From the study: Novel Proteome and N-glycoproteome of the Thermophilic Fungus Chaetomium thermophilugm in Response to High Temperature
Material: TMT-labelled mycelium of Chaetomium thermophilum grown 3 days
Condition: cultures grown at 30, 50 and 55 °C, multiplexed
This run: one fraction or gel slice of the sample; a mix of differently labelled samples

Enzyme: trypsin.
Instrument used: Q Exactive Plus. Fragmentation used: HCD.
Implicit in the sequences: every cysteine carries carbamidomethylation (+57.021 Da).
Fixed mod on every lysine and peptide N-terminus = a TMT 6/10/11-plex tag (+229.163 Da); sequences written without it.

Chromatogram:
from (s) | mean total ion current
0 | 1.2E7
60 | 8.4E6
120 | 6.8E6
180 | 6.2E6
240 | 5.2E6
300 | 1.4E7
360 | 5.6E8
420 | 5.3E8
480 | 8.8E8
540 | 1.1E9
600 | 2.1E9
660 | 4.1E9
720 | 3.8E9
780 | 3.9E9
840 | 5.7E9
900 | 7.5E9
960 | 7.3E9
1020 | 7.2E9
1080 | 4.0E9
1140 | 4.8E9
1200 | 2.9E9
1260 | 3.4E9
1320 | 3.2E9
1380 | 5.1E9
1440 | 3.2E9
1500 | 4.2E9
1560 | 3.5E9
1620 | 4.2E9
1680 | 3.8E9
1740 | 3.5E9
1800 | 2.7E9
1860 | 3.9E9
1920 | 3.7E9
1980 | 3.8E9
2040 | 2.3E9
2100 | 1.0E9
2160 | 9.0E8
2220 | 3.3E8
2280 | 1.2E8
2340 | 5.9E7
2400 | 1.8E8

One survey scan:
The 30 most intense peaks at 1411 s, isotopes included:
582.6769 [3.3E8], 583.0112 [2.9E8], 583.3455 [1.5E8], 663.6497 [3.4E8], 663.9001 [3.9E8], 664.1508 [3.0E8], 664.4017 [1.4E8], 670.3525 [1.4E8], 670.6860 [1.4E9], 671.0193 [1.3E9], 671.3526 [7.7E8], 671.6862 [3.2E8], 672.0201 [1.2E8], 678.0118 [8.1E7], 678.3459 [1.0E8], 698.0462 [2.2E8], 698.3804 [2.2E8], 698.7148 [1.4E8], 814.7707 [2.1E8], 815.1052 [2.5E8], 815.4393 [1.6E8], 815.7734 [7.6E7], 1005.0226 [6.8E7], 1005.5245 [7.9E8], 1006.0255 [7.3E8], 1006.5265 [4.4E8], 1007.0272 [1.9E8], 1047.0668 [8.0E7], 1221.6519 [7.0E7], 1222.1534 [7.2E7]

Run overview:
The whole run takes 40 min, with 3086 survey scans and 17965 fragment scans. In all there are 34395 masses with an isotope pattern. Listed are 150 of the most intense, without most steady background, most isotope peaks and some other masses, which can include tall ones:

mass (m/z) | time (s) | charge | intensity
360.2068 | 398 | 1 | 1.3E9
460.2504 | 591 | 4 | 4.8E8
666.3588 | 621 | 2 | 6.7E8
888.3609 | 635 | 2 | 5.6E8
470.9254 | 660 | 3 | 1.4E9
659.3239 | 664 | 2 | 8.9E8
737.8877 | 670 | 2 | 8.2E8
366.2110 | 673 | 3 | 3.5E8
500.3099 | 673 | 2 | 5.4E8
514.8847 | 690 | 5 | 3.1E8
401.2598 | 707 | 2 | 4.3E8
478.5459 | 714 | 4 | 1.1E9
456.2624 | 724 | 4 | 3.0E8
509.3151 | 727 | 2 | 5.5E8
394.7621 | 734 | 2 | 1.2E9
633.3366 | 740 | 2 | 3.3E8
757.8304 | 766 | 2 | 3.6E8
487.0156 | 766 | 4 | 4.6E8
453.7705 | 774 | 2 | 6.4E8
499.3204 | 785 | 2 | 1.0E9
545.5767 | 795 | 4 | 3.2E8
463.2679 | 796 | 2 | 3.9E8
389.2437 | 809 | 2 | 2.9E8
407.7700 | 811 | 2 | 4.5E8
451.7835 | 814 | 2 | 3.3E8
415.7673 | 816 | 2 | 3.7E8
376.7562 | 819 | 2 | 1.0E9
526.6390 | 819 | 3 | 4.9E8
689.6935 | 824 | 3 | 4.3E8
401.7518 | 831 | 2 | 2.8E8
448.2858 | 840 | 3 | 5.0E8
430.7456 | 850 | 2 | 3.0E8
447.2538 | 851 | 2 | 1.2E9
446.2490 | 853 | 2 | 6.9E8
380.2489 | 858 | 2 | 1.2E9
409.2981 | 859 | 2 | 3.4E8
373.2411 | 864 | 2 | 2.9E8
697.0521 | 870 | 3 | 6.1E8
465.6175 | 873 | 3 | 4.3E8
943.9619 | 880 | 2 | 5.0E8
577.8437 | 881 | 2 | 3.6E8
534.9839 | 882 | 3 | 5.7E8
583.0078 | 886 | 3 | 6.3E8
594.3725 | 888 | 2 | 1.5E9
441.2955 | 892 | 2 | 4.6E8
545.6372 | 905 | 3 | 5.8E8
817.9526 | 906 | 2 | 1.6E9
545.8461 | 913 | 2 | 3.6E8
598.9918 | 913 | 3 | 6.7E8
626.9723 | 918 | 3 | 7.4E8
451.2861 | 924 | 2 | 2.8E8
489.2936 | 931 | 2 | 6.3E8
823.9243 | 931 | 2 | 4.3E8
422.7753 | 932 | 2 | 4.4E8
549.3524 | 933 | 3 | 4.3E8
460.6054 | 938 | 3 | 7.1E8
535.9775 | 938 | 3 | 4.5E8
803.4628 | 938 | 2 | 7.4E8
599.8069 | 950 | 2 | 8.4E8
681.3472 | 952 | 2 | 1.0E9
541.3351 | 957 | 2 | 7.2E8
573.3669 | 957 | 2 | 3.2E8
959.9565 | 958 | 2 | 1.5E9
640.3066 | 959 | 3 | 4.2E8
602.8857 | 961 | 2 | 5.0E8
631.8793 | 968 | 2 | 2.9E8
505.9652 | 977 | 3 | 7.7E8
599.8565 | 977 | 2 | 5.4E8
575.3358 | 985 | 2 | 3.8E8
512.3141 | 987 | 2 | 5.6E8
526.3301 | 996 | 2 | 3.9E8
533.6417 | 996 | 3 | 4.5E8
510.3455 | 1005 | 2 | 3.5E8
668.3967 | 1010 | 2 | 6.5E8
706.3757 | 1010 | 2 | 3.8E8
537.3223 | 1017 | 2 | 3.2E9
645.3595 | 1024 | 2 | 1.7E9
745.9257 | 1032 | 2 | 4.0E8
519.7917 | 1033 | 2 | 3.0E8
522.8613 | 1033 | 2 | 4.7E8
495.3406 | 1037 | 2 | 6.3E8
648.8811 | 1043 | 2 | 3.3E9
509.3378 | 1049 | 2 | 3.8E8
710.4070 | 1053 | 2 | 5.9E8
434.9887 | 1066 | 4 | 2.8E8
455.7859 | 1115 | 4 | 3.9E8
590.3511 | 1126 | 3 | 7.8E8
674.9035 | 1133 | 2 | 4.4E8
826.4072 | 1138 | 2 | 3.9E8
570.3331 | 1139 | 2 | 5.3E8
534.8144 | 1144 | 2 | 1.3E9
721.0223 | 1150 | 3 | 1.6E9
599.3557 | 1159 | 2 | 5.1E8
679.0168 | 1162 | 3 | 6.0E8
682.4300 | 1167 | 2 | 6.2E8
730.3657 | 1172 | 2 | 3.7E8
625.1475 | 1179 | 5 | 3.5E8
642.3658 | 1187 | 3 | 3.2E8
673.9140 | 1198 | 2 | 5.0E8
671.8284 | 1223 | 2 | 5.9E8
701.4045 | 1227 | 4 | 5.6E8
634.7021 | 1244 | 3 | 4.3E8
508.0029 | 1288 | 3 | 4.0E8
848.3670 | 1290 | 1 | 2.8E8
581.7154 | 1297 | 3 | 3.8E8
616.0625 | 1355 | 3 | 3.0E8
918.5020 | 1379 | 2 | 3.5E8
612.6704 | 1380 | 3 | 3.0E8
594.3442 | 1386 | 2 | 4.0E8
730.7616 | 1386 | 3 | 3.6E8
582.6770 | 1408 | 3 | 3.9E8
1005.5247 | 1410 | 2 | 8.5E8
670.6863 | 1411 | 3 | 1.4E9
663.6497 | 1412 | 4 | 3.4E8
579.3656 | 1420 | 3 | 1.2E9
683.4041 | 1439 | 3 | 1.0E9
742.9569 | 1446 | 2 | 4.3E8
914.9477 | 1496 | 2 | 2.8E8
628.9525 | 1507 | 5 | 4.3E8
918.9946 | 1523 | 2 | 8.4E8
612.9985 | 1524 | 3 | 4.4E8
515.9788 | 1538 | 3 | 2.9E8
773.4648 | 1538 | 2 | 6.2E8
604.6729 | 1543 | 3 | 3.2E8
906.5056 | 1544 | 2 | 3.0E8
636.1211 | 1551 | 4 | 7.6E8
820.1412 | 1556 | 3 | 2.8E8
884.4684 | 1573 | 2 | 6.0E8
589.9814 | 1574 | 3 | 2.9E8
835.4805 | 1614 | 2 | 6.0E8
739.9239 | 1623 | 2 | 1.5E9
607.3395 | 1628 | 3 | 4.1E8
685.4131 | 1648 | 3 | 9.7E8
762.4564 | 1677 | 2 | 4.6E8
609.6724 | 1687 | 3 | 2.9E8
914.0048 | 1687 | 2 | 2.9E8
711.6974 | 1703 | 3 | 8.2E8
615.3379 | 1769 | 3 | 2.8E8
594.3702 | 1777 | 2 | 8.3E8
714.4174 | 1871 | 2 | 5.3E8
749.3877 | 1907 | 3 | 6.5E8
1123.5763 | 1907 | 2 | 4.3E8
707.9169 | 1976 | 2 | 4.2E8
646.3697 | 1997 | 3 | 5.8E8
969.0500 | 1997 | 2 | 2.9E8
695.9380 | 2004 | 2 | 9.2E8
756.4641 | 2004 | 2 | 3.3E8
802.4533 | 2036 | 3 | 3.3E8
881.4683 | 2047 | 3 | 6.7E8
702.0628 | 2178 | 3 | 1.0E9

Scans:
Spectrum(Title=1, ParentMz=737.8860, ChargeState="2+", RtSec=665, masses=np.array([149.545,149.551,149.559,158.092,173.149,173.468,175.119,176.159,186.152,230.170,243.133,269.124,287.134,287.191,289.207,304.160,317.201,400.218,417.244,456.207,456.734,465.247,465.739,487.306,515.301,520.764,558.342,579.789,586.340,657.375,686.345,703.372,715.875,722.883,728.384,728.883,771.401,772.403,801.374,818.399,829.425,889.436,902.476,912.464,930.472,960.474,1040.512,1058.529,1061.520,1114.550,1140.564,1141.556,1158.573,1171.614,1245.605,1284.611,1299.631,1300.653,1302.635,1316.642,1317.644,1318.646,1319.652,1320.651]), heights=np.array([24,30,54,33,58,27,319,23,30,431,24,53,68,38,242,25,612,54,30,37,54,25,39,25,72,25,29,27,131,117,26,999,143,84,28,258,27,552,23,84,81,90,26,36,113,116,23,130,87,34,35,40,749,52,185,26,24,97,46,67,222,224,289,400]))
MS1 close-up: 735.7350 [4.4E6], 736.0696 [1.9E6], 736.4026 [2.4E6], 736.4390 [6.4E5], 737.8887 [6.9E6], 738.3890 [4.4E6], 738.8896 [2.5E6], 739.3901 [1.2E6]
Peak labels: 175.119 (y(1) +R) | 304.160 (y(2) +E) | 417.244 (y(3) +L) | 703.372 (y(6) +GTQ) | 818.399 (y(7) +D) | 889.436 (y(8) +A) | 960.474 (y(9) +A) | 1061.520 (y(10) +T) | 1158.573 (y(11) +P) | 579.789 (y(11)²⁺) | 317.201 (b(1) +S) | 515.301 (b(3) +PT) | 586.340 (b(4) +A) | 657.375 (b(5) +A) | 772.403 (b(6) +D) | 829.425 (b(7) +G) | 930.472 (b(8) +T) | 1058.529 (b(9) +Q) | 1171.614 (b(10) +L) | 1300.653 (b(11) +E) | 158.092 (y(1)-NH3) | 287.134 (y(2)-NH3) | 400.218 (y(3)-NH3) | 686.345 (y(6)-NH3) | 801.374 (y(7)-NH3) | 1140.564 (y(11)-H2O) | 1141.556 (y(11)-NH3) | 912.464 (b(8)-H2O) | 1040.512 (b(9)-H2O) | 289.207 (a(1)) | 487.306 (a(3)) | 558.342 (a(4)) | 902.476 (a(8)) | 728.883 (precursor-H2O²⁺) | 243.133 (LE internal) | 456.207 (PTAAD internal) | 230.170 (tag ion)
Candidates:
1) SPTAADGTQLER: 0.99

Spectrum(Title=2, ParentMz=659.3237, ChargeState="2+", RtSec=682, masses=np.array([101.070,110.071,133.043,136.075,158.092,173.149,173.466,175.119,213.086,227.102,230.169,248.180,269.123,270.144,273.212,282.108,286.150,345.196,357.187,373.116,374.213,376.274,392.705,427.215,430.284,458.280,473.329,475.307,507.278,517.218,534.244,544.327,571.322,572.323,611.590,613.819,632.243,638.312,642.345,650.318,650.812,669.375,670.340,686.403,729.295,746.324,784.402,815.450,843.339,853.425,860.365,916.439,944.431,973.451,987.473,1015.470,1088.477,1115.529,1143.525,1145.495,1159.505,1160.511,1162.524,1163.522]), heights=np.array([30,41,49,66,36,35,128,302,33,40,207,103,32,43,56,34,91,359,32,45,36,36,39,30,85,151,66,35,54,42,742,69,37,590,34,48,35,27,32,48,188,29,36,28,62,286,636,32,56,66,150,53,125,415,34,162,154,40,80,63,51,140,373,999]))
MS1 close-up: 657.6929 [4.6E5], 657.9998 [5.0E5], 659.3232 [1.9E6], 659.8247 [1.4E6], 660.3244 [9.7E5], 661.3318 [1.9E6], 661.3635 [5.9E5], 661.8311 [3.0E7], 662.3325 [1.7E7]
Peak labels: 175.119 (y(1) +R) | 374.213 (y(3) +AQ) | 534.244 (y(4) +C) | 746.324 (y(6) +PD) | 860.365 (y(7) +N) | 973.451 (y(8) +L) | 345.196 (b(1) +D) | 458.280 (b(2) +L) | 572.323 (b(3) +N) | 669.375 (b(4) +P) | 784.402 (b(5) +D) | 944.431 (b(6) +C) | 1015.470 (b(7) +A) | 1143.525 (b(8) +Q) | 158.092 (y(1)-NH3) | 286.150 (y(2)-NH3) | 357.187 (y(3)-NH3) | 517.218 (y(4)-NH3) | 632.243 (y(5)-NH3) | 729.295 (y(6)-NH3) | 843.339 (y(7)-NH3) | 430.284 (a(2)) | 544.327 (a(3)) | 916.439 (a(6)) | 987.473 (a(7)) | 1115.529 (a(8)) | 650.318 (precursor-H2O²⁺) | 650.812 (precursor-NH3²⁺) | 213.086 (PD internal) | 373.116 (PDC internal) | 101.070 (imm Q) | 133.043 (imm C(cam)) | 230.169 (tag ion)
Candidates:
1) DLNPDCAQR: 0.99

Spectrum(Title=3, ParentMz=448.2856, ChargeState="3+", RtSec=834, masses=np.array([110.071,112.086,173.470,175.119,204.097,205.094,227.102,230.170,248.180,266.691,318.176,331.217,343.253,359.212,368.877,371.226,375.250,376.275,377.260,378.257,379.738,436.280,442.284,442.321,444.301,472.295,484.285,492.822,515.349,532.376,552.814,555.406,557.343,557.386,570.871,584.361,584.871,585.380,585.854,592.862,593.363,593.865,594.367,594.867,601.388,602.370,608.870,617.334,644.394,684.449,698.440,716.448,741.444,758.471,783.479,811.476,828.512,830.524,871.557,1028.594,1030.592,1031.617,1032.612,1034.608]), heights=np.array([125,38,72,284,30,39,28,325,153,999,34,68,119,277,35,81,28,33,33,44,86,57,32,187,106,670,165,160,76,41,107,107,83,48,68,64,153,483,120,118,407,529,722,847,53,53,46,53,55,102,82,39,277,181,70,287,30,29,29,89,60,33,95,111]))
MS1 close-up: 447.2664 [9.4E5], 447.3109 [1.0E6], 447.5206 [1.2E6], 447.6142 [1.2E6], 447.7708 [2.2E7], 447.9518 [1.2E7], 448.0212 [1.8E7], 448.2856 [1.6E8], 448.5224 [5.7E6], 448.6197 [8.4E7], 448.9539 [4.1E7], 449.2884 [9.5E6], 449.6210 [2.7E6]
Peak labels: 175.119 (y(1) +R) | 532.376 (y(2) +K) | 266.691 (y(2)²⁺) | 758.471 (y(4) +PE) | 379.738 (y(4)²⁺) | 871.557 (y(5) +I) | 436.280 (y(5)²⁺) | 492.822 (y(6)²⁺ +I) | 359.212 (b(1) +E) | 472.295 (b(2) +I) | 585.380 (b(3) +I) | 811.476 (b(5) +PE) | 584.871 (b(6)²⁺ +K) | 515.349 (y(2)-NH3) | 644.394 (y(3)-NH3) | 741.444 (y(4)-NH3) | 371.226 (y(4)-NH3²⁺) | 444.301 (a(2)) | 557.386 (a(3)) | 783.479 (a(5)) | 442.284 (precursor-H2O³⁺) | 227.102 (PE internal) | 584.361 (PEK internal) | 112.086 (imm R-NH3) | 230.170 (tag ion)
Candidates:
1) EIIPEKR: 0.99

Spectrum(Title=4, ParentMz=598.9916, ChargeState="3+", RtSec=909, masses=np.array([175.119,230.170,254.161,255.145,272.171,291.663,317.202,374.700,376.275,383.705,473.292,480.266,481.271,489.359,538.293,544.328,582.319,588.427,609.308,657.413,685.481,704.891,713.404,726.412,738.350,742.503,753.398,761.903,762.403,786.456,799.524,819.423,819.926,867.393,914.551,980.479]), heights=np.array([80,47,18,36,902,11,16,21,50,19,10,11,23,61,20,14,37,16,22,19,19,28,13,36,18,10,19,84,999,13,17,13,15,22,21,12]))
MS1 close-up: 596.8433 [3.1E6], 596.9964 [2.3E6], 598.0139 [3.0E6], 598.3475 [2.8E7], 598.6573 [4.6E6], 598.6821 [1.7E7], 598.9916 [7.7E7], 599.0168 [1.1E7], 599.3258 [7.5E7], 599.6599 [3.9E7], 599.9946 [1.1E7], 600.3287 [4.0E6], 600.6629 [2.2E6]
Peak labels: 175.119 (y(1) +R) | 272.171 (y(2) +P) | 317.202 (b(1) +S) | 480.266 (b(2) +Y) | 609.308 (b(3) +E) | 738.350 (b(4) +E) | 867.393 (b(5) +E) | 980.479 (b(6) +L) | 704.891 (b(8)²⁺ +AK) | 762.403 (b(9)²⁺ +D) | 254.161 (y(2)-H2O) | 255.145 (y(2)-NH3) | 753.398 (b(9)-H2O²⁺) | 473.292 (KD internal) | 544.328 (AKD internal) | 657.413 (LAKD internal) | 230.170 (tag ion)
Candidates:
1) SYEEELAKDPR: 0.99

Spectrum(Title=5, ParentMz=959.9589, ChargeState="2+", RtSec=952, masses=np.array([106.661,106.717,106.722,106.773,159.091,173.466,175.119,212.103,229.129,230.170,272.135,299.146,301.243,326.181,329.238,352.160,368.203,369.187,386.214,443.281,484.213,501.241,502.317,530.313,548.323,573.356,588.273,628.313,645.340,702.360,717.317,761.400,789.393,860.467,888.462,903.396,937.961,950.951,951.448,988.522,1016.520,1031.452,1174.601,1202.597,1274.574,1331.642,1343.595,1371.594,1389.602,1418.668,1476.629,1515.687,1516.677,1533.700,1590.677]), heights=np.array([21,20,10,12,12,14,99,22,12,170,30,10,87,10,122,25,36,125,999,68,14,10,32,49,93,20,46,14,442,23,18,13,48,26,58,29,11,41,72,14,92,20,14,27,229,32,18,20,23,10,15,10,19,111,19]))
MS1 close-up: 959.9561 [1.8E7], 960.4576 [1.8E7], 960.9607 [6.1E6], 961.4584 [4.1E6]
Peak labels: 175.119 (y(1) +R) | 386.214 (y(3) +PN) | 501.241 (y(4) +D) | 588.273 (y(5) +S) | 717.317 (y(6) +E) | 903.396 (y(7) +W) | 1031.452 (y(8) +Q) | 1274.574 (y(11) +GSV) | 1389.602 (y(12) +N[+0.9840]) | 1476.629 (y(13) +S) | 1590.677 (y(14) +N) | 329.238 (b(1) +V) | 443.281 (b(2) +N) | 530.313 (b(3) +S) | 645.340 (b(4) +N[+0.9840]) | 702.360 (b(5) +G) | 789.393 (b(6) +S) | 888.462 (b(7) +V) | 1016.520 (b(8) +Q) | 1202.597 (b(9) +W) | 1331.642 (b(10) +E) | 1418.668 (b(11) +S) | 1533.700 (b(12) +D) | 272.135 (y(2)-NH3) | 368.203 (y(3)-H2O) | 369.187 (y(3)-NH3) | 484.213 (y(4)-NH3) | 1371.594 (y(12)-H2O) | 628.313 (b(4)-NH3) | 1515.687 (b(12)-H2O) | 1516.677 (b(12)-NH3) | 301.243 (a(1)) | 502.317 (a(3)) | 761.400 (a(6)) | 860.467 (a(7)) | 988.522 (a(8)) | 1174.601 (a(9)) | 950.951 (precursor-H2O²⁺) | 951.448 (precursor-NH3²⁺) | 212.103 (PN internal) | 159.091 (imm W) | 230.170 (tag ion)
Candidates:
1) VNSN[+0.9840]GSVQWESDPNR: 0.99

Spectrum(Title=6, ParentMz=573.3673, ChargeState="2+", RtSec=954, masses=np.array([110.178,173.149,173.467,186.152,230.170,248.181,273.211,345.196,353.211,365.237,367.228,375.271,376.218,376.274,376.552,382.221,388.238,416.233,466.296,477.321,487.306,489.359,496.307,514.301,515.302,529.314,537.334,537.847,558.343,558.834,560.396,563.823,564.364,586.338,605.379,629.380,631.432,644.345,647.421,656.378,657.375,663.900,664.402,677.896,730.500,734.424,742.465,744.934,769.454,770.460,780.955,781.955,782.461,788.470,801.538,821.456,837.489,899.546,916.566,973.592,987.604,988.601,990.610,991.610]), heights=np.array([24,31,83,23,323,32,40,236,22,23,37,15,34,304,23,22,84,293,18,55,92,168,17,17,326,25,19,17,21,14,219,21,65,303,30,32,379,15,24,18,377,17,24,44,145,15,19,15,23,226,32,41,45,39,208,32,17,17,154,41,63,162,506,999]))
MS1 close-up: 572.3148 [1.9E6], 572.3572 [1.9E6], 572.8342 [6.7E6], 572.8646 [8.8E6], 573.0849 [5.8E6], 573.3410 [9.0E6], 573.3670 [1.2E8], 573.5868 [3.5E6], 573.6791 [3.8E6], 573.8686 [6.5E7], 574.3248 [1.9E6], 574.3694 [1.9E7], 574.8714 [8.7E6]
Peak labels: 376.274 (y(1) +K) | 489.359 (y(2) +I) | 560.396 (y(3) +A) | 631.432 (y(4) +A) | 730.500 (y(5) +V) | 801.538 (y(6) +A) | 345.196 (b(1) +D) | 416.233 (b(2) +A) | 515.302 (b(3) +V) | 586.338 (b(4) +A) | 657.375 (b(5) +A) | 770.460 (b(6) +I) | 388.238 (a(2)) | 487.306 (a(3)) | 558.343 (a(4)) | 629.380 (a(5)) | 742.465 (a(6)) | 564.364 (precursor-H2O²⁺) | 230.170 (tag ion)
Candidates:
1) DAVAAIK: 0.99

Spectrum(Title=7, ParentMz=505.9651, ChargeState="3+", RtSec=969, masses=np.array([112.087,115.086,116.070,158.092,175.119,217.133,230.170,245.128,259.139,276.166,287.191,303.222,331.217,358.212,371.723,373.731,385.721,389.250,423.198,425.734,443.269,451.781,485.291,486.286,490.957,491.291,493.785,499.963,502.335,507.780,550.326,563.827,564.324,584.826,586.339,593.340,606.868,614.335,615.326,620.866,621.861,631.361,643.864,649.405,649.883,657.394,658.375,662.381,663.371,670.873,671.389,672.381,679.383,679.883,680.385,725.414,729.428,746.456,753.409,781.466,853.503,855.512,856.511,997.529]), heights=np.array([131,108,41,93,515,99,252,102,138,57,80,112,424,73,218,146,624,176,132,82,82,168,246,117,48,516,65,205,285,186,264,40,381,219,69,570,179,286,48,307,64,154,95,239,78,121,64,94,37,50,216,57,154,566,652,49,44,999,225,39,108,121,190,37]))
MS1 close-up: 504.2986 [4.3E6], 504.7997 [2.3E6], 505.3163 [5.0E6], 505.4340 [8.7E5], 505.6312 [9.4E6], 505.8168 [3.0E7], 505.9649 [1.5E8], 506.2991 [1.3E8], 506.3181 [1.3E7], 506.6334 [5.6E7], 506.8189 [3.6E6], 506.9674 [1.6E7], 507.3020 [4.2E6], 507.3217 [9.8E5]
Peak labels: 175.119 (y(1) +R) | 276.166 (y(2) +T) | 389.250 (y(3) +I) | 502.335 (y(4) +I) | 649.405 (y(5) +F) | 746.456 (y(6) +P) | 373.731 (y(6)²⁺) | 451.781 (y(7)²⁺ +R) | 593.340 (y(10)²⁺ +PGE) | 331.217 (b(1) +T) | 485.291 (b(3) +PG) | 614.335 (b(4) +E) | 385.721 (b(5)²⁺ +R) | 507.780 (b(7)²⁺ +PF) | 564.324 (b(8)²⁺ +I) | 620.866 (b(9)²⁺ +I) | 671.389 (b(10)²⁺ +T) | 158.092 (y(1)-NH3) | 259.139 (y(2)-NH3) | 729.428 (y(6)-NH3) | 443.269 (y(7)-NH3²⁺) | 584.826 (y(10)-NH3²⁺) | 753.409 (b(5)-NH3) | 425.734 (b(6)-NH3²⁺) | 997.529 (b(7)-NH3) | 662.381 (b(10)-H2O²⁺) | 303.222 (a(1)) | 586.339 (a(4)) | 499.963 (precursor-H2O³⁺) | 217.133 (PF-CO internal) | 245.128 (PF internal) | 358.212 (PFI internal) | 112.087 (imm R-NH3) | 230.170 (tag ion)
Candidates:
1) TPGERPFIITR: 0.99

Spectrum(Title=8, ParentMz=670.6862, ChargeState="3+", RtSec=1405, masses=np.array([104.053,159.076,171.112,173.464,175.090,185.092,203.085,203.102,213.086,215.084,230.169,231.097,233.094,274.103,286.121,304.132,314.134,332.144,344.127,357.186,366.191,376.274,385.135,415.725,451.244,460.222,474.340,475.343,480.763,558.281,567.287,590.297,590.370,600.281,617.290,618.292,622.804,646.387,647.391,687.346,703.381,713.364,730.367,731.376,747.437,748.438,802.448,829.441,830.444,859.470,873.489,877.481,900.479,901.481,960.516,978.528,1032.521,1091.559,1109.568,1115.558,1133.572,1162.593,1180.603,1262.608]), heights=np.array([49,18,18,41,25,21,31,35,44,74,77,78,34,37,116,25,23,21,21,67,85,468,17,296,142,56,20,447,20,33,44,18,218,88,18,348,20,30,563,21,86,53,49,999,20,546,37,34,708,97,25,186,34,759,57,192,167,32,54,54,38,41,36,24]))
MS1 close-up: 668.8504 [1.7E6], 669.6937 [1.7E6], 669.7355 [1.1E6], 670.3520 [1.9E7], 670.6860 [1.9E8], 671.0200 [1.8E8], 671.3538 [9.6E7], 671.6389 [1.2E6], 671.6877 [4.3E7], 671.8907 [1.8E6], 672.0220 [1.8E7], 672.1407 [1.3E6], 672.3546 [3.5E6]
Peak labels: 376.274 (y(1) +K) | 475.343 (y(2) +V) | 590.370 (y(3) +D) | 647.391 (y(4) +G) | 748.438 (y(5) +T) | 877.481 (y(6) +E) | 978.528 (y(7) +T) | 1109.568 (y(8) +M) | 1180.603 (y(9) +A) | 460.222 (b(2) +DD) | 618.292 (b(4) +GT) | 731.376 (b(5) +I) | 830.444 (b(6) +V) | 901.481 (b(7) +A) | 1032.521 (b(8) +M) | 1133.572 (b(9) +T) | 1262.608 (b(10) +E) | 859.470 (y(6)-H2O) | 960.516 (y(7)-H2O) | 480.763 (y(7)-H2O²⁺) | 1091.559 (y(8)-H2O) | 1162.593 (y(9)-H2O) | 600.281 (b(4)-H2O) | 713.364 (b(5)-H2O) | 1115.558 (b(9)-H2O) | 590.297 (a(4)) | 703.381 (a(5)) | 802.448 (a(6)) | 873.489 (a(7)) | 159.076 (GT internal) | 171.112 (VA internal) | 175.090 (AM-CO internal) | 203.085 (AM internal) | 203.102 (TE-CO internal) | 213.086 (TE-H2O internal) | 215.084 (MT-H2O internal) | 231.097 (TE internal) | 233.094 (MT internal) | 274.103 (DGT internal) | 286.121 (AMT-H2O internal) | 304.132 (AMT internal) | 314.134 (TET-H2O internal) | 332.144 (TET internal) | 104.053 (imm M) | 230.169 (tag ion)
Candidates:
1) DDGTIVAMTETGDVK: 0.99

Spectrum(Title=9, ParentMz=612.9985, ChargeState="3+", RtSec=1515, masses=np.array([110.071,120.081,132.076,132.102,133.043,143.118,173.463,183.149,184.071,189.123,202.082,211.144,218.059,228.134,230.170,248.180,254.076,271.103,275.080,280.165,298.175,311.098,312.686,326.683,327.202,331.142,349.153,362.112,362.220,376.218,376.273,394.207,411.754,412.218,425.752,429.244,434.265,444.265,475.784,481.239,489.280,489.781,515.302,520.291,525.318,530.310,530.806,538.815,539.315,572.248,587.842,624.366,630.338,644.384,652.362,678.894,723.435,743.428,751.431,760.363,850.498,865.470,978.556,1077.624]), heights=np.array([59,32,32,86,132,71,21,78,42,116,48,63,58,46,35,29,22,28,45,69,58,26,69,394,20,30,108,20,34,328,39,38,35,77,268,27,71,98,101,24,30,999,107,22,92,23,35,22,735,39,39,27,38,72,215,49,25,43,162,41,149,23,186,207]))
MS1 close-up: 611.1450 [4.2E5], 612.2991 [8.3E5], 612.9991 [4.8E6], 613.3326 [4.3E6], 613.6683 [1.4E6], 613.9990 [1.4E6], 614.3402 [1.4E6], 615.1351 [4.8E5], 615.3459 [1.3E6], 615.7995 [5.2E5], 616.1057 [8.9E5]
Peak labels: 132.102 (y(1) +L) | 189.123 (y(2) +G) | 349.153 (y(3) +C) | 760.363 (y(7)) | 444.265 (b(2) +VD) | 515.302 (b(3) +A) | 652.362 (b(4) +H) | 326.683 (b(4)²⁺) | 751.431 (b(5) +V) | 376.218 (b(5)²⁺) | 850.498 (b(6) +V) | 425.752 (b(6)²⁺) | 978.556 (b(7) +Q) | 489.781 (b(7)²⁺) | 1077.624 (b(8) +V) | 539.315 (b(8)²⁺) | 587.842 (b(9)²⁺ +P) | 644.384 (b(10)²⁺ +L) | 331.142 (y(3)-H2O) | 530.310 (b(8)-H2O²⁺) | 530.806 (b(8)-NH3²⁺) | 678.894 (b(11)-H2O²⁺) | 624.366 (a(4)) | 723.435 (a(5)) | 183.149 (PL-CO internal) | 184.071 (SN-H2O internal) | 202.082 (SN internal) | 211.144 (PL internal) | 218.059 (CG internal) | 228.134 (VQ internal) | 275.080 (NC internal) | 280.165 (PLS-H2O internal) | 298.175 (PLS internal) | 327.202 (VVQ internal) | 362.112 (SNC internal) | 412.218 (PLSN internal) | 572.248 (PLSNC internal) | 110.071 (imm H) | 133.043 (imm C(cam)) | 230.170 (tag ion)
Candidates:
1) VDAHVVQVPLSNCGL: 0.99

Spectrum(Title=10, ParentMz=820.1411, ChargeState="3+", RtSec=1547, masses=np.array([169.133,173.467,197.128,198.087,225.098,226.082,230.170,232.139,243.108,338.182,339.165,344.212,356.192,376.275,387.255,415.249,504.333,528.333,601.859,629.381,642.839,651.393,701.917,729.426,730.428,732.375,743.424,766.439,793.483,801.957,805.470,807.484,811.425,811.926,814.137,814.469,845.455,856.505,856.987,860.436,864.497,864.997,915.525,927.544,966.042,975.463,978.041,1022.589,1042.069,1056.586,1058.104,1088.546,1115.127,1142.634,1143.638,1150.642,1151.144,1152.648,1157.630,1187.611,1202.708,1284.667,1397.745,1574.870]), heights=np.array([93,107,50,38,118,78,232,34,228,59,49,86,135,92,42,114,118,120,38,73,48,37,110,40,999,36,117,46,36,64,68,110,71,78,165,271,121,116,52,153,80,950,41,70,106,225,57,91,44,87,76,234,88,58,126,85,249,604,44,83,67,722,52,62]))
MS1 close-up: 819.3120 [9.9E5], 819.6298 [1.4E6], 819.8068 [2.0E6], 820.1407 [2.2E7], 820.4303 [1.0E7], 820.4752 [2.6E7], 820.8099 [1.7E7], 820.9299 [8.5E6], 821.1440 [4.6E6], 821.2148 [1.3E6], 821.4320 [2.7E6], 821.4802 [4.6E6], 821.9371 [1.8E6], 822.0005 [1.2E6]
Peak labels: 376.275 (y(1) +K) | 504.333 (y(2) +Q) | 730.428 (y(4) +PE) | 845.455 (y(5) +D) | 1202.708 (y(6) +K) | 601.859 (y(6)²⁺) | 651.393 (y(7)²⁺ +V) | 701.917 (y(8)²⁺ +T) | 766.439 (y(9)²⁺ +E) | 801.957 (y(10)²⁺ +A) | 915.525 (y(12)²⁺ +NL) | 966.042 (y(13)²⁺ +T) | 1022.589 (y(14)²⁺ +L) | 1058.104 (y(15)²⁺ +A) | 344.212 (b(1) +N) | 415.249 (b(2) +A) | 528.333 (b(3) +L) | 629.381 (b(4) +T) | 743.424 (b(5) +N) | 856.505 (b(6) +L) | 927.544 (b(7) +A) | 1056.586 (b(8) +E) | 1157.630 (b(9) +T) | 807.484 (b(11)²⁺ +VK) | 864.997 (b(12)²⁺ +D) | 978.041 (b(14)²⁺ +PE) | 1042.069 (b(15)²⁺ +Q) | 387.255 (a(2)) | 814.137 (precursor-H2O³⁺) | 814.469 (precursor-NH3³⁺) | 230.170 (tag ion)
Candidates:
1) NALTNLAETVKDPEQK: 0.99

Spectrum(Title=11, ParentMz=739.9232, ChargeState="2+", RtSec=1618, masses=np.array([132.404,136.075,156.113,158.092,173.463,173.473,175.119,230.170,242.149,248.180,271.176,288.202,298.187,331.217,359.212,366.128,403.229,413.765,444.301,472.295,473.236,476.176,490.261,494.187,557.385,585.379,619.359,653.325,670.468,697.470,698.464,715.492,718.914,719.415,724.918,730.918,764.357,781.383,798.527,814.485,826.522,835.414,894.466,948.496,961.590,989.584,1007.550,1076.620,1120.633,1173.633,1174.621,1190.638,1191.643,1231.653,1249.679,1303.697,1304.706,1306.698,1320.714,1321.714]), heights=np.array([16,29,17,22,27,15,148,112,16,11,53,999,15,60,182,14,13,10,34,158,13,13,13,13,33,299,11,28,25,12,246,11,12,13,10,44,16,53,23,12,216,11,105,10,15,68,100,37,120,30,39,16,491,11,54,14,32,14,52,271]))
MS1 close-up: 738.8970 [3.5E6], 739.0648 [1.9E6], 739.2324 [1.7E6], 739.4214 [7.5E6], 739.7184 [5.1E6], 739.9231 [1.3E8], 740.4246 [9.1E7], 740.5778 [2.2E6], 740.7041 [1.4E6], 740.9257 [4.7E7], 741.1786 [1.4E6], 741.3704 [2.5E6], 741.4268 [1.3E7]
Peak labels: 175.119 (y(1) +R) | 288.202 (y(2) +I) | 403.229 (y(3) +D) | 490.261 (y(4) +S) | 653.325 (y(5) +Y) | 781.383 (y(6) +Q) | 894.466 (y(7) +I) | 1007.550 (y(8) +L) | 1120.633 (y(9) +L) | 359.212 (b(1) +E) | 472.295 (b(2) +L) | 585.379 (b(3) +L) | 698.464 (b(4) +I) | 826.522 (b(5) +Q) | 989.584 (b(6) +Y) | 1076.620 (b(7) +S) | 1191.643 (b(8) +D) | 158.092 (y(1)-NH3) | 271.176 (y(2)-NH3) | 473.236 (y(4)-NH3) | 764.357 (y(6)-NH3) | 1173.633 (b(8)-H2O) | 1174.621 (b(8)-NH3) | 331.217 (a(1)) | 444.301 (a(2)) | 557.385 (a(3)) | 670.468 (a(4)) | 798.527 (a(5)) | 961.590 (a(6)) | 730.918 (precursor-H2O²⁺) | 242.149 (IQ internal) | 366.128 (YSD internal) | 494.187 (QYSD internal) | 136.075 (imm Y) | 230.170 (tag ion)
Candidates:
1) ELLIQYSDIR: 0.99

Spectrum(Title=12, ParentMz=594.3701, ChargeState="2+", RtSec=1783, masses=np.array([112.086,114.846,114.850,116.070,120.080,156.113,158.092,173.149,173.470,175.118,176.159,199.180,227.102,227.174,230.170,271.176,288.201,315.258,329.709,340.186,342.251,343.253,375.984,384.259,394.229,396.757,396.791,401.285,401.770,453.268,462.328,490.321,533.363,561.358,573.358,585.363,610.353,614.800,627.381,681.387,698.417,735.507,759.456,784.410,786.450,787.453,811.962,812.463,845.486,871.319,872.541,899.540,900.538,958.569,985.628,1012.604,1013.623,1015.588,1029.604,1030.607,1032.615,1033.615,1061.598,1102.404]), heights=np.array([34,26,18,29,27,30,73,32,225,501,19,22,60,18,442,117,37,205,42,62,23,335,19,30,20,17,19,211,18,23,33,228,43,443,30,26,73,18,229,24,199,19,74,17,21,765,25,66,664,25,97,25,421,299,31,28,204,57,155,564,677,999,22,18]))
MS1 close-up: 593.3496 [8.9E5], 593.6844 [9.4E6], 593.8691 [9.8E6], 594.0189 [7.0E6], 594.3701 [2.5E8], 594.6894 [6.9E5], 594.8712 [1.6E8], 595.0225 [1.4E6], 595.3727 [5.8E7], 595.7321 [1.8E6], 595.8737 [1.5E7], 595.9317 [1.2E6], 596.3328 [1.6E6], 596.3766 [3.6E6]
Peak labels: 175.118 (y(1) +R) | 288.201 (y(2) +L) | 401.285 (y(3) +I) | 627.381 (y(5) +PE) | 698.417 (y(6) +A) | 845.486 (y(7) +F) | 343.253 (b(1) +L) | 490.321 (b(2) +F) | 561.358 (b(3) +A) | 787.453 (b(5) +PE) | 900.538 (b(6) +I) | 1013.623 (b(7) +L) | 158.092 (y(1)-NH3) | 271.176 (y(2)-NH3) | 384.259 (y(3)-NH3) | 610.353 (y(5)-NH3) | 681.387 (y(6)-NH3) | 315.258 (a(1)) | 462.328 (a(2)) | 533.363 (a(3)) | 759.456 (a(5)) | 872.541 (a(6)) | 985.628 (a(7)) | 585.363 (precursor-H2O²⁺) | 199.180 (IL-CO internal) | 227.102 (PE internal) | 227.174 (IL internal) | 340.186 (PEI internal) | 453.268 (PEIL internal) | 112.086 (imm R-NH3) | 120.080 (imm F) | 230.170 (tag ion)
Candidates:
1) LFAPEILR: 0.99

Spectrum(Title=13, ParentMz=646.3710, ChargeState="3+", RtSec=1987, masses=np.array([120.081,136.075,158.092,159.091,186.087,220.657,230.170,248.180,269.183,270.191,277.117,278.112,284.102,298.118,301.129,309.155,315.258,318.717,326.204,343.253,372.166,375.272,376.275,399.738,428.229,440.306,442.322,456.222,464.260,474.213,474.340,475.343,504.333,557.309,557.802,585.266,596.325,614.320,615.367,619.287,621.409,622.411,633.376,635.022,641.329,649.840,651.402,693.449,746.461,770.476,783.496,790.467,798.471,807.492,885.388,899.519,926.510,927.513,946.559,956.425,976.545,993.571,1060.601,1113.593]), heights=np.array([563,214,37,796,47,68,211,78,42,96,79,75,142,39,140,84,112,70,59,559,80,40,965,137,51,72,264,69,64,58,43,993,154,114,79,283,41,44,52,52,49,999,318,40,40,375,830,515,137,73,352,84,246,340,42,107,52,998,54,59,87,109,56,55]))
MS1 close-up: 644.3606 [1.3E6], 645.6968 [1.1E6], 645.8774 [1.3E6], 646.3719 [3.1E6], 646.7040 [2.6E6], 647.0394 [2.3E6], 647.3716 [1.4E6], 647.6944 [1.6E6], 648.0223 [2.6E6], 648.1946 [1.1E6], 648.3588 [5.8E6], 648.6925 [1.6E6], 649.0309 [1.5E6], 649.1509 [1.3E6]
Peak labels: 376.275 (y(1) +K) | 504.333 (y(2) +Q) | 633.376 (y(3) +E) | 746.461 (y(4) +I) | 343.253 (b(1) +I) | 442.322 (b(2) +V) | 783.496 (b(5) +PPF) | 946.559 (b(6) +Y) | 1060.601 (b(7) +N) | 615.367 (y(3)-H2O) | 315.258 (a(1)) | 619.287 (PPFYN internal) | 120.081 (imm F) | 136.075 (imm Y) | 230.170 (tag ion)
Candidates:
1) IVPPFYNMIEQK: 0.99

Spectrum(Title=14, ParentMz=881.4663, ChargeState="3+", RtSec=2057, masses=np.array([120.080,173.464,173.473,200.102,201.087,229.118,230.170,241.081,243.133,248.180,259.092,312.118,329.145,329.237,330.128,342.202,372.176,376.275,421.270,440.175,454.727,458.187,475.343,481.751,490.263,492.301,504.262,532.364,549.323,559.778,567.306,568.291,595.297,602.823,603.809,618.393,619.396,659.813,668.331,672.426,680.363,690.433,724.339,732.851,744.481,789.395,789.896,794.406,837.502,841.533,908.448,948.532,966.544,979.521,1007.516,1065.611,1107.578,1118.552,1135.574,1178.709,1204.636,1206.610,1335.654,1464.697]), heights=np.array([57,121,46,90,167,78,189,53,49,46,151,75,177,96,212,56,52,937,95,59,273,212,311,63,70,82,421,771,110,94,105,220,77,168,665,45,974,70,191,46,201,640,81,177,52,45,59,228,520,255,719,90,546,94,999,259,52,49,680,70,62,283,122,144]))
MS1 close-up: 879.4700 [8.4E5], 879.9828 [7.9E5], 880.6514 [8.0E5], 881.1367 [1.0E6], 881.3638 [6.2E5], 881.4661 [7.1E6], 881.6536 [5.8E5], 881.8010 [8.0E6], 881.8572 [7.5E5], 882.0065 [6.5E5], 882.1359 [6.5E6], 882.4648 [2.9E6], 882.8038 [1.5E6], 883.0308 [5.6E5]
Peak labels: 376.275 (y(1) +K) | 475.343 (y(2) +V) | 532.364 (y(3) +G) | 619.396 (y(4) +S) | 690.433 (y(5) +A) | 837.502 (y(6) +F) | 966.544 (y(7) +E) | 1065.611 (y(8) +V) | 329.237 (b(1) +V) | 492.301 (b(2) +Y) | 549.323 (b(3) +G) | 680.363 (b(4) +M) | 794.406 (b(5) +N) | 908.448 (b(6) +N) | 1007.516 (b(7) +V) | 1135.574 (b(8) +Q) | 1206.610 (b(9) +A) | 1335.654 (b(10) +E) | 1464.697 (b(11) +E) | 672.426 (y(5)-H2O) | 948.532 (y(7)-H2O) | 1118.552 (b(8)-NH3) | 979.521 (a(7)) | 1107.578 (a(8)) | 200.102 (QA internal) | 201.087 (AE internal) | 229.118 (VE internal) | 241.081 (EE-H2O internal) | 243.133 (EL internal) | 259.092 (EE internal) | 312.118 (AEE-H2O internal) | 329.145 (QAE internal) | 330.128 (AEE internal) | 342.202 (ELV internal) | 372.176 (EEL internal) | 458.187 (QAEE internal) | 120.080 (imm F) | 230.170 (tag ion)
Candidates:
1) VYGMNNVQAEELVEFASGVK: 0.99

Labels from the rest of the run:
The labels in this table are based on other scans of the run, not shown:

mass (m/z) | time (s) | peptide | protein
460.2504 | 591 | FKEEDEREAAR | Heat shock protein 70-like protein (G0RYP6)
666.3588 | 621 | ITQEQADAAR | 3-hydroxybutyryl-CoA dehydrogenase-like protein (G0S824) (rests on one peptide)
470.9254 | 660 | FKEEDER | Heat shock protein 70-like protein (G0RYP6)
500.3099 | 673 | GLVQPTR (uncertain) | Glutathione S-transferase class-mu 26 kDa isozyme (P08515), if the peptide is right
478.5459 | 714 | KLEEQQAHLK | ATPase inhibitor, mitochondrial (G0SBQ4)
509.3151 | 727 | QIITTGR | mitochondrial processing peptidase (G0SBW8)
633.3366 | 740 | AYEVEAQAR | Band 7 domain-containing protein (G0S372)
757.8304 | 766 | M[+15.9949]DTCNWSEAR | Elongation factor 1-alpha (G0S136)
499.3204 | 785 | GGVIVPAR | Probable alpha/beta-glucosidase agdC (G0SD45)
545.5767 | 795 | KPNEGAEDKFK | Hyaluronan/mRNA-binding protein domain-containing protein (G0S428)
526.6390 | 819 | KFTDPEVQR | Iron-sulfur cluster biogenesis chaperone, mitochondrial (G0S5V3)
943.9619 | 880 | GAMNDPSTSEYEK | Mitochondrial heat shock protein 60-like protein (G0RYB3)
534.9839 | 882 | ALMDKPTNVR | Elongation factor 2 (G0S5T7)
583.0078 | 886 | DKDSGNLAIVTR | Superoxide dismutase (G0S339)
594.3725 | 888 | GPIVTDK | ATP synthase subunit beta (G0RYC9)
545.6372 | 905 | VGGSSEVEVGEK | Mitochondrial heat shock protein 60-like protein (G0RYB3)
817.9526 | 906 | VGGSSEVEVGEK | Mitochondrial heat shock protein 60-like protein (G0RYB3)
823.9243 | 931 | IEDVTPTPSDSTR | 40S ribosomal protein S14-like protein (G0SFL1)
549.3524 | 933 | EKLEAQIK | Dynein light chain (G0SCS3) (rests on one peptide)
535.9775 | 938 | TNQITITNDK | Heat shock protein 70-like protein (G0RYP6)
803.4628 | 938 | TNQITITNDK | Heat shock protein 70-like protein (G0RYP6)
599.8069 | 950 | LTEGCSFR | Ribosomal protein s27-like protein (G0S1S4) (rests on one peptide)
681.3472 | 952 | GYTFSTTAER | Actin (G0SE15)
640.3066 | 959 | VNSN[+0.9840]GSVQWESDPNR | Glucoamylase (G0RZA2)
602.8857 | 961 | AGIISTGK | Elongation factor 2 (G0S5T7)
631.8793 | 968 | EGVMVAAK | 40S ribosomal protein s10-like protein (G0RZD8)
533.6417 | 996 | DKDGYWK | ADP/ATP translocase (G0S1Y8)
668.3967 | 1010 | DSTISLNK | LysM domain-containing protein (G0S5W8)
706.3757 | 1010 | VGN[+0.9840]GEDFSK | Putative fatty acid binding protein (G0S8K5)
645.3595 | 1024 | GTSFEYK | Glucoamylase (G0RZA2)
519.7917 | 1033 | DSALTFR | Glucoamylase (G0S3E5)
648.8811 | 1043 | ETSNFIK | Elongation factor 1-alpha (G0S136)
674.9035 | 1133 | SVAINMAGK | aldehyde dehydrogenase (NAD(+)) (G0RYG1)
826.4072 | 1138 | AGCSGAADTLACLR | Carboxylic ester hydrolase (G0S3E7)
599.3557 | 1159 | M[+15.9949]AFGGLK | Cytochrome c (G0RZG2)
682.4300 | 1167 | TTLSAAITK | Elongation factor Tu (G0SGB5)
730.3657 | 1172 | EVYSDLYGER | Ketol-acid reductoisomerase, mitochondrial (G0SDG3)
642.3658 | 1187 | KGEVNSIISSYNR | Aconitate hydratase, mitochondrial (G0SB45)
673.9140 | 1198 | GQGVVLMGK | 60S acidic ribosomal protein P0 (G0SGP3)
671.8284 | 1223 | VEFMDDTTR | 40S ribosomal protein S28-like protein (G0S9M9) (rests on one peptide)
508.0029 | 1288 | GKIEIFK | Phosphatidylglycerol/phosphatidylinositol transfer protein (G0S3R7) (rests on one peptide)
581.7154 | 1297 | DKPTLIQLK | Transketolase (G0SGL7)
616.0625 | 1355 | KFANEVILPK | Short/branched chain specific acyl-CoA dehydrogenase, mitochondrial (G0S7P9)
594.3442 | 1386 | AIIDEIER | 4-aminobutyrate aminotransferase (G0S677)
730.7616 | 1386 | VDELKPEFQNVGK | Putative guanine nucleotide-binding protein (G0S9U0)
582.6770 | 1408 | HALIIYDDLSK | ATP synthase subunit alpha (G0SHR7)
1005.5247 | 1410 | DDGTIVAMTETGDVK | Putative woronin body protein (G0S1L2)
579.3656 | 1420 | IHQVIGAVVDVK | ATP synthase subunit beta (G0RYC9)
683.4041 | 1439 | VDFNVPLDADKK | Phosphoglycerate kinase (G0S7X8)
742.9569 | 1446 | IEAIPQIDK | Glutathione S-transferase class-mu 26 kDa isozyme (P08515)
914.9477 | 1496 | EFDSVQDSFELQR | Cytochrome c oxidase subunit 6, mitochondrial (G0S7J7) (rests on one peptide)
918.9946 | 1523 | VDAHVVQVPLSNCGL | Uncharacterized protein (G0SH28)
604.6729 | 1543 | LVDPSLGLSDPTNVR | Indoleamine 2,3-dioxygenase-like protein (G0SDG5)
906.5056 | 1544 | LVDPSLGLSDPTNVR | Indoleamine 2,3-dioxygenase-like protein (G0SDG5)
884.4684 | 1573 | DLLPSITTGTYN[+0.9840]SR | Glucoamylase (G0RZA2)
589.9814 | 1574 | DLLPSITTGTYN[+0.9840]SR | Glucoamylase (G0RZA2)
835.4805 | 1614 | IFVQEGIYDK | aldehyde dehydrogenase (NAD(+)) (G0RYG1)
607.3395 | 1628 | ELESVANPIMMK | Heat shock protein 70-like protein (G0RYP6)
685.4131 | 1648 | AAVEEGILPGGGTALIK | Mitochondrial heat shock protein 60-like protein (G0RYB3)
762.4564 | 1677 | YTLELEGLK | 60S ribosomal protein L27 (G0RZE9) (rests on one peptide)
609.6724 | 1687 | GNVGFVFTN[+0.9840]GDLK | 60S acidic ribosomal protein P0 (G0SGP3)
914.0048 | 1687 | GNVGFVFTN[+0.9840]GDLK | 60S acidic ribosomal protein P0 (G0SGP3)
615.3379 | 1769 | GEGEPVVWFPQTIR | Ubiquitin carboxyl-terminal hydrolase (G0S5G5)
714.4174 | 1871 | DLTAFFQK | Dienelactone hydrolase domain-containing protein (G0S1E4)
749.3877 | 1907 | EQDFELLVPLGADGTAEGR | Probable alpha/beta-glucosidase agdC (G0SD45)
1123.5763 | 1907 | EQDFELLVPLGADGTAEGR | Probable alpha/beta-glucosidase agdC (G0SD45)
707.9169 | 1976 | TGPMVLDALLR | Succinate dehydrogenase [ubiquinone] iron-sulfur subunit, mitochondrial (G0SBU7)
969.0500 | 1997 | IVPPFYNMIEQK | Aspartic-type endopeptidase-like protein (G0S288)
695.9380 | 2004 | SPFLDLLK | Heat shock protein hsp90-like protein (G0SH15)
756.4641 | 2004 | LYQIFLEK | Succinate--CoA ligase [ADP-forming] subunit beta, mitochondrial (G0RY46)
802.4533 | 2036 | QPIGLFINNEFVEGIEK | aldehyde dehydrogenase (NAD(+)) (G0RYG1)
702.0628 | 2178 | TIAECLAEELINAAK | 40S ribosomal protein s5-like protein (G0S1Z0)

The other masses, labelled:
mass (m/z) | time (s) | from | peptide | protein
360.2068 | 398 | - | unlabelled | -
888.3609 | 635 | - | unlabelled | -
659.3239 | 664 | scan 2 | DLNPDCAQR | Tyrosinase copper-binding domain-containing protein (G0S2W4)
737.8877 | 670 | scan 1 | SPTAADGTQLER | Elongation factor 2 (G0S5T7)
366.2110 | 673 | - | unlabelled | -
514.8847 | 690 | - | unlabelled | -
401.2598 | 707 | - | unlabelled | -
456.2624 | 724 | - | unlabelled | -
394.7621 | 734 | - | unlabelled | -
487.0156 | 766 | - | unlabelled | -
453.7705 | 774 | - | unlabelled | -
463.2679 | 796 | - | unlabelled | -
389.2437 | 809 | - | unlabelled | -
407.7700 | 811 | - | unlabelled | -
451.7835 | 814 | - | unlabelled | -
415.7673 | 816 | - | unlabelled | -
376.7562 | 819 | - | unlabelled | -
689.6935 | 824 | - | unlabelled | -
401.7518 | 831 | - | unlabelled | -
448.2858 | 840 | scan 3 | EIIPEKR | Citrate synthase (G0S0Q0)
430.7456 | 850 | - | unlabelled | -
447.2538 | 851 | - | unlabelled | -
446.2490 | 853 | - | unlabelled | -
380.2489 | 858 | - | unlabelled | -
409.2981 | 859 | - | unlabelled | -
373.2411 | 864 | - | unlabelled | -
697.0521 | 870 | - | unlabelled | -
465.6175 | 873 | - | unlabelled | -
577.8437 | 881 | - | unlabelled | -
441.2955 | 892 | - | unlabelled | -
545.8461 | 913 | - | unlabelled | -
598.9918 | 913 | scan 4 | SYEEELAKDPR | malE
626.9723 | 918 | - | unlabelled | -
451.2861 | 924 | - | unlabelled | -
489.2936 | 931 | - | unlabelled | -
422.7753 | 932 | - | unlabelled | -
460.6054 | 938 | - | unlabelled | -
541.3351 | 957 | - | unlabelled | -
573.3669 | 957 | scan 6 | DAVAAIK | 2-nitropropane dioxygenase-like protein (G0S8M6)
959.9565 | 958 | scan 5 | VNSN[+0.9840]GSVQWESDPNR | Glucoamylase (G0RZA2)
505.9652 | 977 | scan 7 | TPGERPFIITR | Probable alpha/beta-glucosidase agdC (G0SD45)
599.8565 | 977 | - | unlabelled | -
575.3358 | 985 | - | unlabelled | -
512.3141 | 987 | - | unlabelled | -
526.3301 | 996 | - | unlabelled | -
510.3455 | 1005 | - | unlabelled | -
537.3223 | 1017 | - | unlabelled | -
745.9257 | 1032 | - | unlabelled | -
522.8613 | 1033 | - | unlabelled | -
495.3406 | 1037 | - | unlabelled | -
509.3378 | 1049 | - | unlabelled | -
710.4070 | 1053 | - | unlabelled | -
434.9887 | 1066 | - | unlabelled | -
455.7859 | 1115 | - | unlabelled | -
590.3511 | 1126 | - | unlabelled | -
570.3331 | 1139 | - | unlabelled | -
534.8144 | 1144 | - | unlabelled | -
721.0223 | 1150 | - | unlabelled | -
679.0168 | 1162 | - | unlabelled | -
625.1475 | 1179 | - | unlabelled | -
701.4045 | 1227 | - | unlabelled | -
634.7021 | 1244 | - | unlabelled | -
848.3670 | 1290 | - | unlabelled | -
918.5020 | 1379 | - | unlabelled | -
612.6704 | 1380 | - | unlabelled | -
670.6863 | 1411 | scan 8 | DDGTIVAMTETGDVK | Putative woronin body protein (G0S1L2)
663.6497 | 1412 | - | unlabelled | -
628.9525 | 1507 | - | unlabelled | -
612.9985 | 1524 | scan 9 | VDAHVVQVPLSNCGL | Uncharacterized protein (G0SH28)
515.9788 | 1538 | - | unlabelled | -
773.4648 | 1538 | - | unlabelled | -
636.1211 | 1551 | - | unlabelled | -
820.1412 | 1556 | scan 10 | NALTNLAETVKDPEQK | UTP--glucose-1-phosphate uridylyltransferase (G0SBJ0)
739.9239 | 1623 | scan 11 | ELLIQYSDIR | Glucanase (G0SD43)
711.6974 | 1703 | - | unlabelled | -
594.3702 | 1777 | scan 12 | LFAPEILR | 40S ribosomal protein S16-like protein (G0SBR7)
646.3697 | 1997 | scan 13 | IVPPFYNMIEQK | Aspartic-type endopeptidase-like protein (G0S288)
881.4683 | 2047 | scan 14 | VYGMNNVQAEELVEFASGVK | ATP synthase subunit alpha (G0SHR7)

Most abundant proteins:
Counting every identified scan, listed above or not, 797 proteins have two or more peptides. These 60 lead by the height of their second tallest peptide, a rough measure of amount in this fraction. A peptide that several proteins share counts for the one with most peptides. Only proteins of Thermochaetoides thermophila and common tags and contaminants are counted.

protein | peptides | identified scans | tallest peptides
Glucoamylase (CTHT_0002240, G0RZA2, Chaetomium thermophilum) | 22 | 47 | 1.7E9 1.5E9 6.0E8
ATP synthase subunit beta (CTHT_0006240, G0RYC9, Chaetomium thermophilum) | 10 | 31 | 1.5E9 1.2E9 9.7E7
Mitochondrial heat shock protein 60-like protein (CTHT_0006080, G0RYB3, Chaetomium thermophilum) | 18 | 80 | 1.6E9 9.7E8 5.0E8
Probable alpha/beta-glucosidase agdC (CTHT_0050770, G0SD45, Chaetomium thermophilum) | 10 | 23 | 1.0E9 7.7E8 6.5E8
Heat shock protein 70-like protein (CTHT_0007430, G0RYP6, Chaetomium thermophilum) | 10 | 26 | 1.4E9 7.4E8 4.8E8
Elongation factor 2 (CTHT_0033570, G0S5T7, Chaetomium thermophilum) | 11 | 22 | 8.2E8 5.7E8 5.0E8
Iron-sulfur cluster biogenesis chaperone, mitochondrial (CTHT_0033740, G0S5V3, Chaetomium thermophilum) | 10 | 18 | 7.0E8 4.9E8 3.4E7
40S ribosomal protein s5-like protein (CTHT_0015350, G0S1Z0, Chaetomium thermophilum) | 3 | 14 | 1.0E9 4.8E8 2.6E6
aldehyde dehydrogenase (NAD(+)) (CTHT_0006570, G0RYG1, Chaetomium thermophilum) | 6 | 19 | 6.0E8 4.4E8 3.3E8
Glutathione S-transferase class-mu 26 kDa isozyme (P08515, Schistosoma japonicum) | 3 | 6 | 5.4E8 4.3E8 1.6E7
ATP synthase subunit alpha (CTHT_0073120, G0SHR7, Chaetomium thermophilum) | 13 | 37 | 6.7E8 3.9E8 2.0E8
Elongation factor 1-alpha (CTHT_0012210, G0S136, Chaetomium thermophilum) | 10 | 18 | 3.3E9 3.6E8 8.0E7
60S acidic ribosomal protein P0 (CTHT_0067070, G0SGP3, Chaetomium thermophilum) | 4 | 8 | 5.0E8 2.9E8 2.7E8
Dienelactone hydrolase domain-containing protein (CTHT_0013300, G0S1E4, Chaetomium thermophilum) | 7 | 12 | 5.3E8 2.7E8 1.3E8
Citrate synthase (CTHT_0010810, G0S0Q0, Chaetomium thermophilum) | 6 | 10 | 5.0E8 2.7E8 4.4E7
2-nitropropane dioxygenase-like protein (CTHT_0038630, G0S8M6, Chaetomium thermophilum) | 2 | 3 | 3.2E8 2.7E8
Band 7 domain-containing protein (CTHT_0019930, G0S372, Chaetomium thermophilum) | 8 | 20 | 3.3E8 2.6E8 1.9E8
Aconitate hydratase, mitochondrial (CTHT_0048840, G0SB45, Chaetomium thermophilum) | 10 | 18 | 3.2E8 2.3E8 1.3E8
Succinate--CoA ligase [ADP-forming] subunit beta, mitochondrial (CTHT_0005390, G0RY46, Chaetomium thermophilum) | 5 | 9 | 3.3E8 2.3E8 6.7E6
Indoleamine 2,3-dioxygenase-like protein (CTHT_0051700, G0SDG5, Chaetomium thermophilum) | 7 | 16 | 3.2E8 2.0E8 4.1E6
L-glutamate gamma-semialdehyde dehydrogenase (CTHT_0060010, G0SEX2, Chaetomium thermophilum) | 3 | 10 | 1.9E8 1.8E8 1.3E8
Superoxide dismutase (CTHT_0019550, G0S339, Chaetomium thermophilum) | 4 | 9 | 6.3E8 1.8E8 5.5E6
peptidylprolyl isomerase (CTHT_0030680, G0S447, Chaetomium thermophilum) | 7 | 16 | 2.4E8 1.7E8 8.4E7
methylmalonate-semialdehyde dehydrogenase (CoA acylating) (CTHT_0053600, G0SBH5, Chaetomium thermophilum) | 5 | 10 | 1.9E8 1.5E8 9.1E7
Cytochrome b-c1 complex subunit 2, mitochondrial (CTHT_0007240, G0RYM7, Chaetomium thermophilum) | 6 | 20 | 2.6E8 1.4E8 7.7E6
LysM domain-containing protein (CTHT_0025200, G0S5W8, Chaetomium thermophilum) | 7 | 10 | 6.5E8 1.3E8 3.1E7
Obg-like ATPase 1 (CTHT_0053310, G0SDX2, Chaetomium thermophilum) | 2 | 7 | 2.6E8 1.3E8
Heat shock protein hsp90-like protein (CTHT_0068330, G0SH15, Chaetomium thermophilum) | 10 | 19 | 9.2E8 1.2E8 1.0E8
Uncharacterized protein (CTHT_0029880, G0S8H3, Chaetomium thermophilum) | 9 | 17 | 1.9E8 1.2E8 1.1E8
40S ribosomal protein S14-like protein (CTHT_0071230, G0SFL1, Chaetomium thermophilum) | 5 | 10 | 4.3E8 1.1E8 8.0E7
T-complex protein 1 subunit delta (CTHT_0054460, G0SBR0, Chaetomium thermophilum) | 4 | 6 | 1.4E8 1.1E8 2.8E7
Saccharopine dehydrogenase [NAD(+), L-lysine-forming] (CTHT_0060440, G0SF14, Chaetomium thermophilum) | 2 | 3 | 1.3E8 1.1E8
Small ribosomal subunit protein uS2 (RPS0, G0RYF9, Chaetomium thermophilum) | 4 | 8 | 1.8E8 1.0E8 8.1E6
Glycogen synthase kinase 3-like protein (CTHT_0061960, G0SE04, Chaetomium thermophilum) | 4 | 5 | 1.5E8 9.6E7 9.1E6
Putative heat shock protein (CTHT_0042100, G0SAF6, Chaetomium thermophilum) | 3 | 7 | 1.7E8 9.5E7 7.0E7
Methylenetetrahydrofolate dehydrogenase [NAD(+)] (CTHT_0009210, G0S093, Chaetomium thermophilum) | 3 | 6 | 1.0E8 9.4E7 3.6E7
Carboxylic ester hydrolase (CTHT_0020750, G0S3E7, Chaetomium thermophilum) | 4 | 8 | 3.9E8 9.3E7 1.4E7
Alanine--tRNA ligase (ALA1, G0SF58, Chaetomium thermophilum) | 7 | 9 | 9.6E7 9.2E7 4.3E7
GrpE protein homolog (CTHT_0016060, G0S257, Chaetomium thermophilum) | 3 | 5 | 2.6E8 9.1E7 2.0E6
NADH dehydrogenase [ubiquinone] flavoprotein 1, mitochondrial (CTHT_0040970, G0SA46, Chaetomium thermophilum) | 4 | 8 | 1.3E8 8.7E7 3.2E7
Cellobiose dehydrogenase-like protein (CTHT_0022390, G0S434, Chaetomium thermophilum) | 5 | 9 | 9.3E7 8.4E7 1.0E7
Dihydrolipoamide dehydrogenase (CTHT_0048590, G0SB20, Chaetomium thermophilum) | 2 | 4 | 2.2E8 8.4E7
Uncharacterized protein (CTHT_0015110, G0S1W9, Chaetomium thermophilum) | 3 | 7 | 8.9E7 8.1E7 5.7E7
Large ribosomal subunit protein uL15 (CTHT_0067510, G0SGT6, Chaetomium thermophilum) | 4 | 7 | 1.5E8 7.9E7 3.3E7
Translocon-associated protein subunit alpha (CTHT_0065860, G0SGC8, Chaetomium thermophilum) | 2 | 4 | 1.1E8 7.1E7
NAD-dependent epimerase/dehydratase domain-containing protein (CTHT_0053440, G0SDY4, Chaetomium thermophilum) | 3 | 3 | 1.3E8 7.1E7 9.0E6
PH domain-containing protein (CTHT_0043960, G0S8Z2, Chaetomium thermophilum) | 6 | 19 | 1.4E8 7.0E7 4.7E7
Serine-type peptidase-like protein (CTHT_0045610, G0S9E9, Chaetomium thermophilum) | 4 | 7 | 1.4E8 6.9E7 1.4E6
MICOS complex subunit mic19 (CTHT_0012250, G0S140, Chaetomium thermophilum) | 2 | 3 | 8.9E7 6.9E7
G protein beta subunit-like protein (CTHT_0026600, G0S6L1, Chaetomium thermophilum) | 4 | 11 | 1.6E8 6.8E7 6.4E6
Putative mitochondrial phosphate carrier protein (CTHT_0005820, G0RY88, Chaetomium thermophilum) | 3 | 4 | 1.3E8 6.6E7 1.7E6
ADP/ATP translocase (CTHT_0015330, G0S1Y8, Chaetomium thermophilum) | 6 | 12 | 4.5E8 6.2E7 4.0E7
Succinate dehydrogenase [ubiquinone] iron-sulfur subunit, mitochondrial (CTHT_0054850, G0SBU7, Chaetomium thermophilum) | 6 | 11 | 4.2E8 6.2E7 7.1E6
dihydrolipoyllysine-residue succinyltransferase (CTHT_0048180, G0SAX9, Chaetomium thermophilum) | 3 | 7 | 7.2E7 6.2E7 4.3E6
Phenylalanine--tRNA ligase alpha subunit (CTHT_0027130, G0S6W7, Chaetomium thermophilum) | 4 | 4 | 6.6E7 6.2E7 1.9E7
Succinate dehydrogenase [ubiquinone] flavoprotein subunit, mitochondrial (CTHT_0057970, G0SCP6, Chaetomium thermophilum) | 4 | 16 | 6.5E7 6.1E7 4.5E7
ATP-dependent RNA helicase DHH1 (CTHT_0018310, G0S2S5, Chaetomium thermophilum) | 3 | 4 | 6.0E7 6.0E7 0
Isocitrate dehydrogenase [NADP] (CTHT_0046180, G0S9K2, Chaetomium thermophilum) | 3 | 5 | 2.2E8 5.8E7 6.6E6
Thiamine thiazole synthase (CTHT_0017160, G0S2G6, Chaetomium thermophilum) | 3 | 7 | 9.1E7 5.7E7 4.1E7
phenylalanine--tRNA ligase (CTHT_0024970, G0S5P2, Chaetomium thermophilum) | 6 | 10 | 8.0E7 5.5E7 3.9E7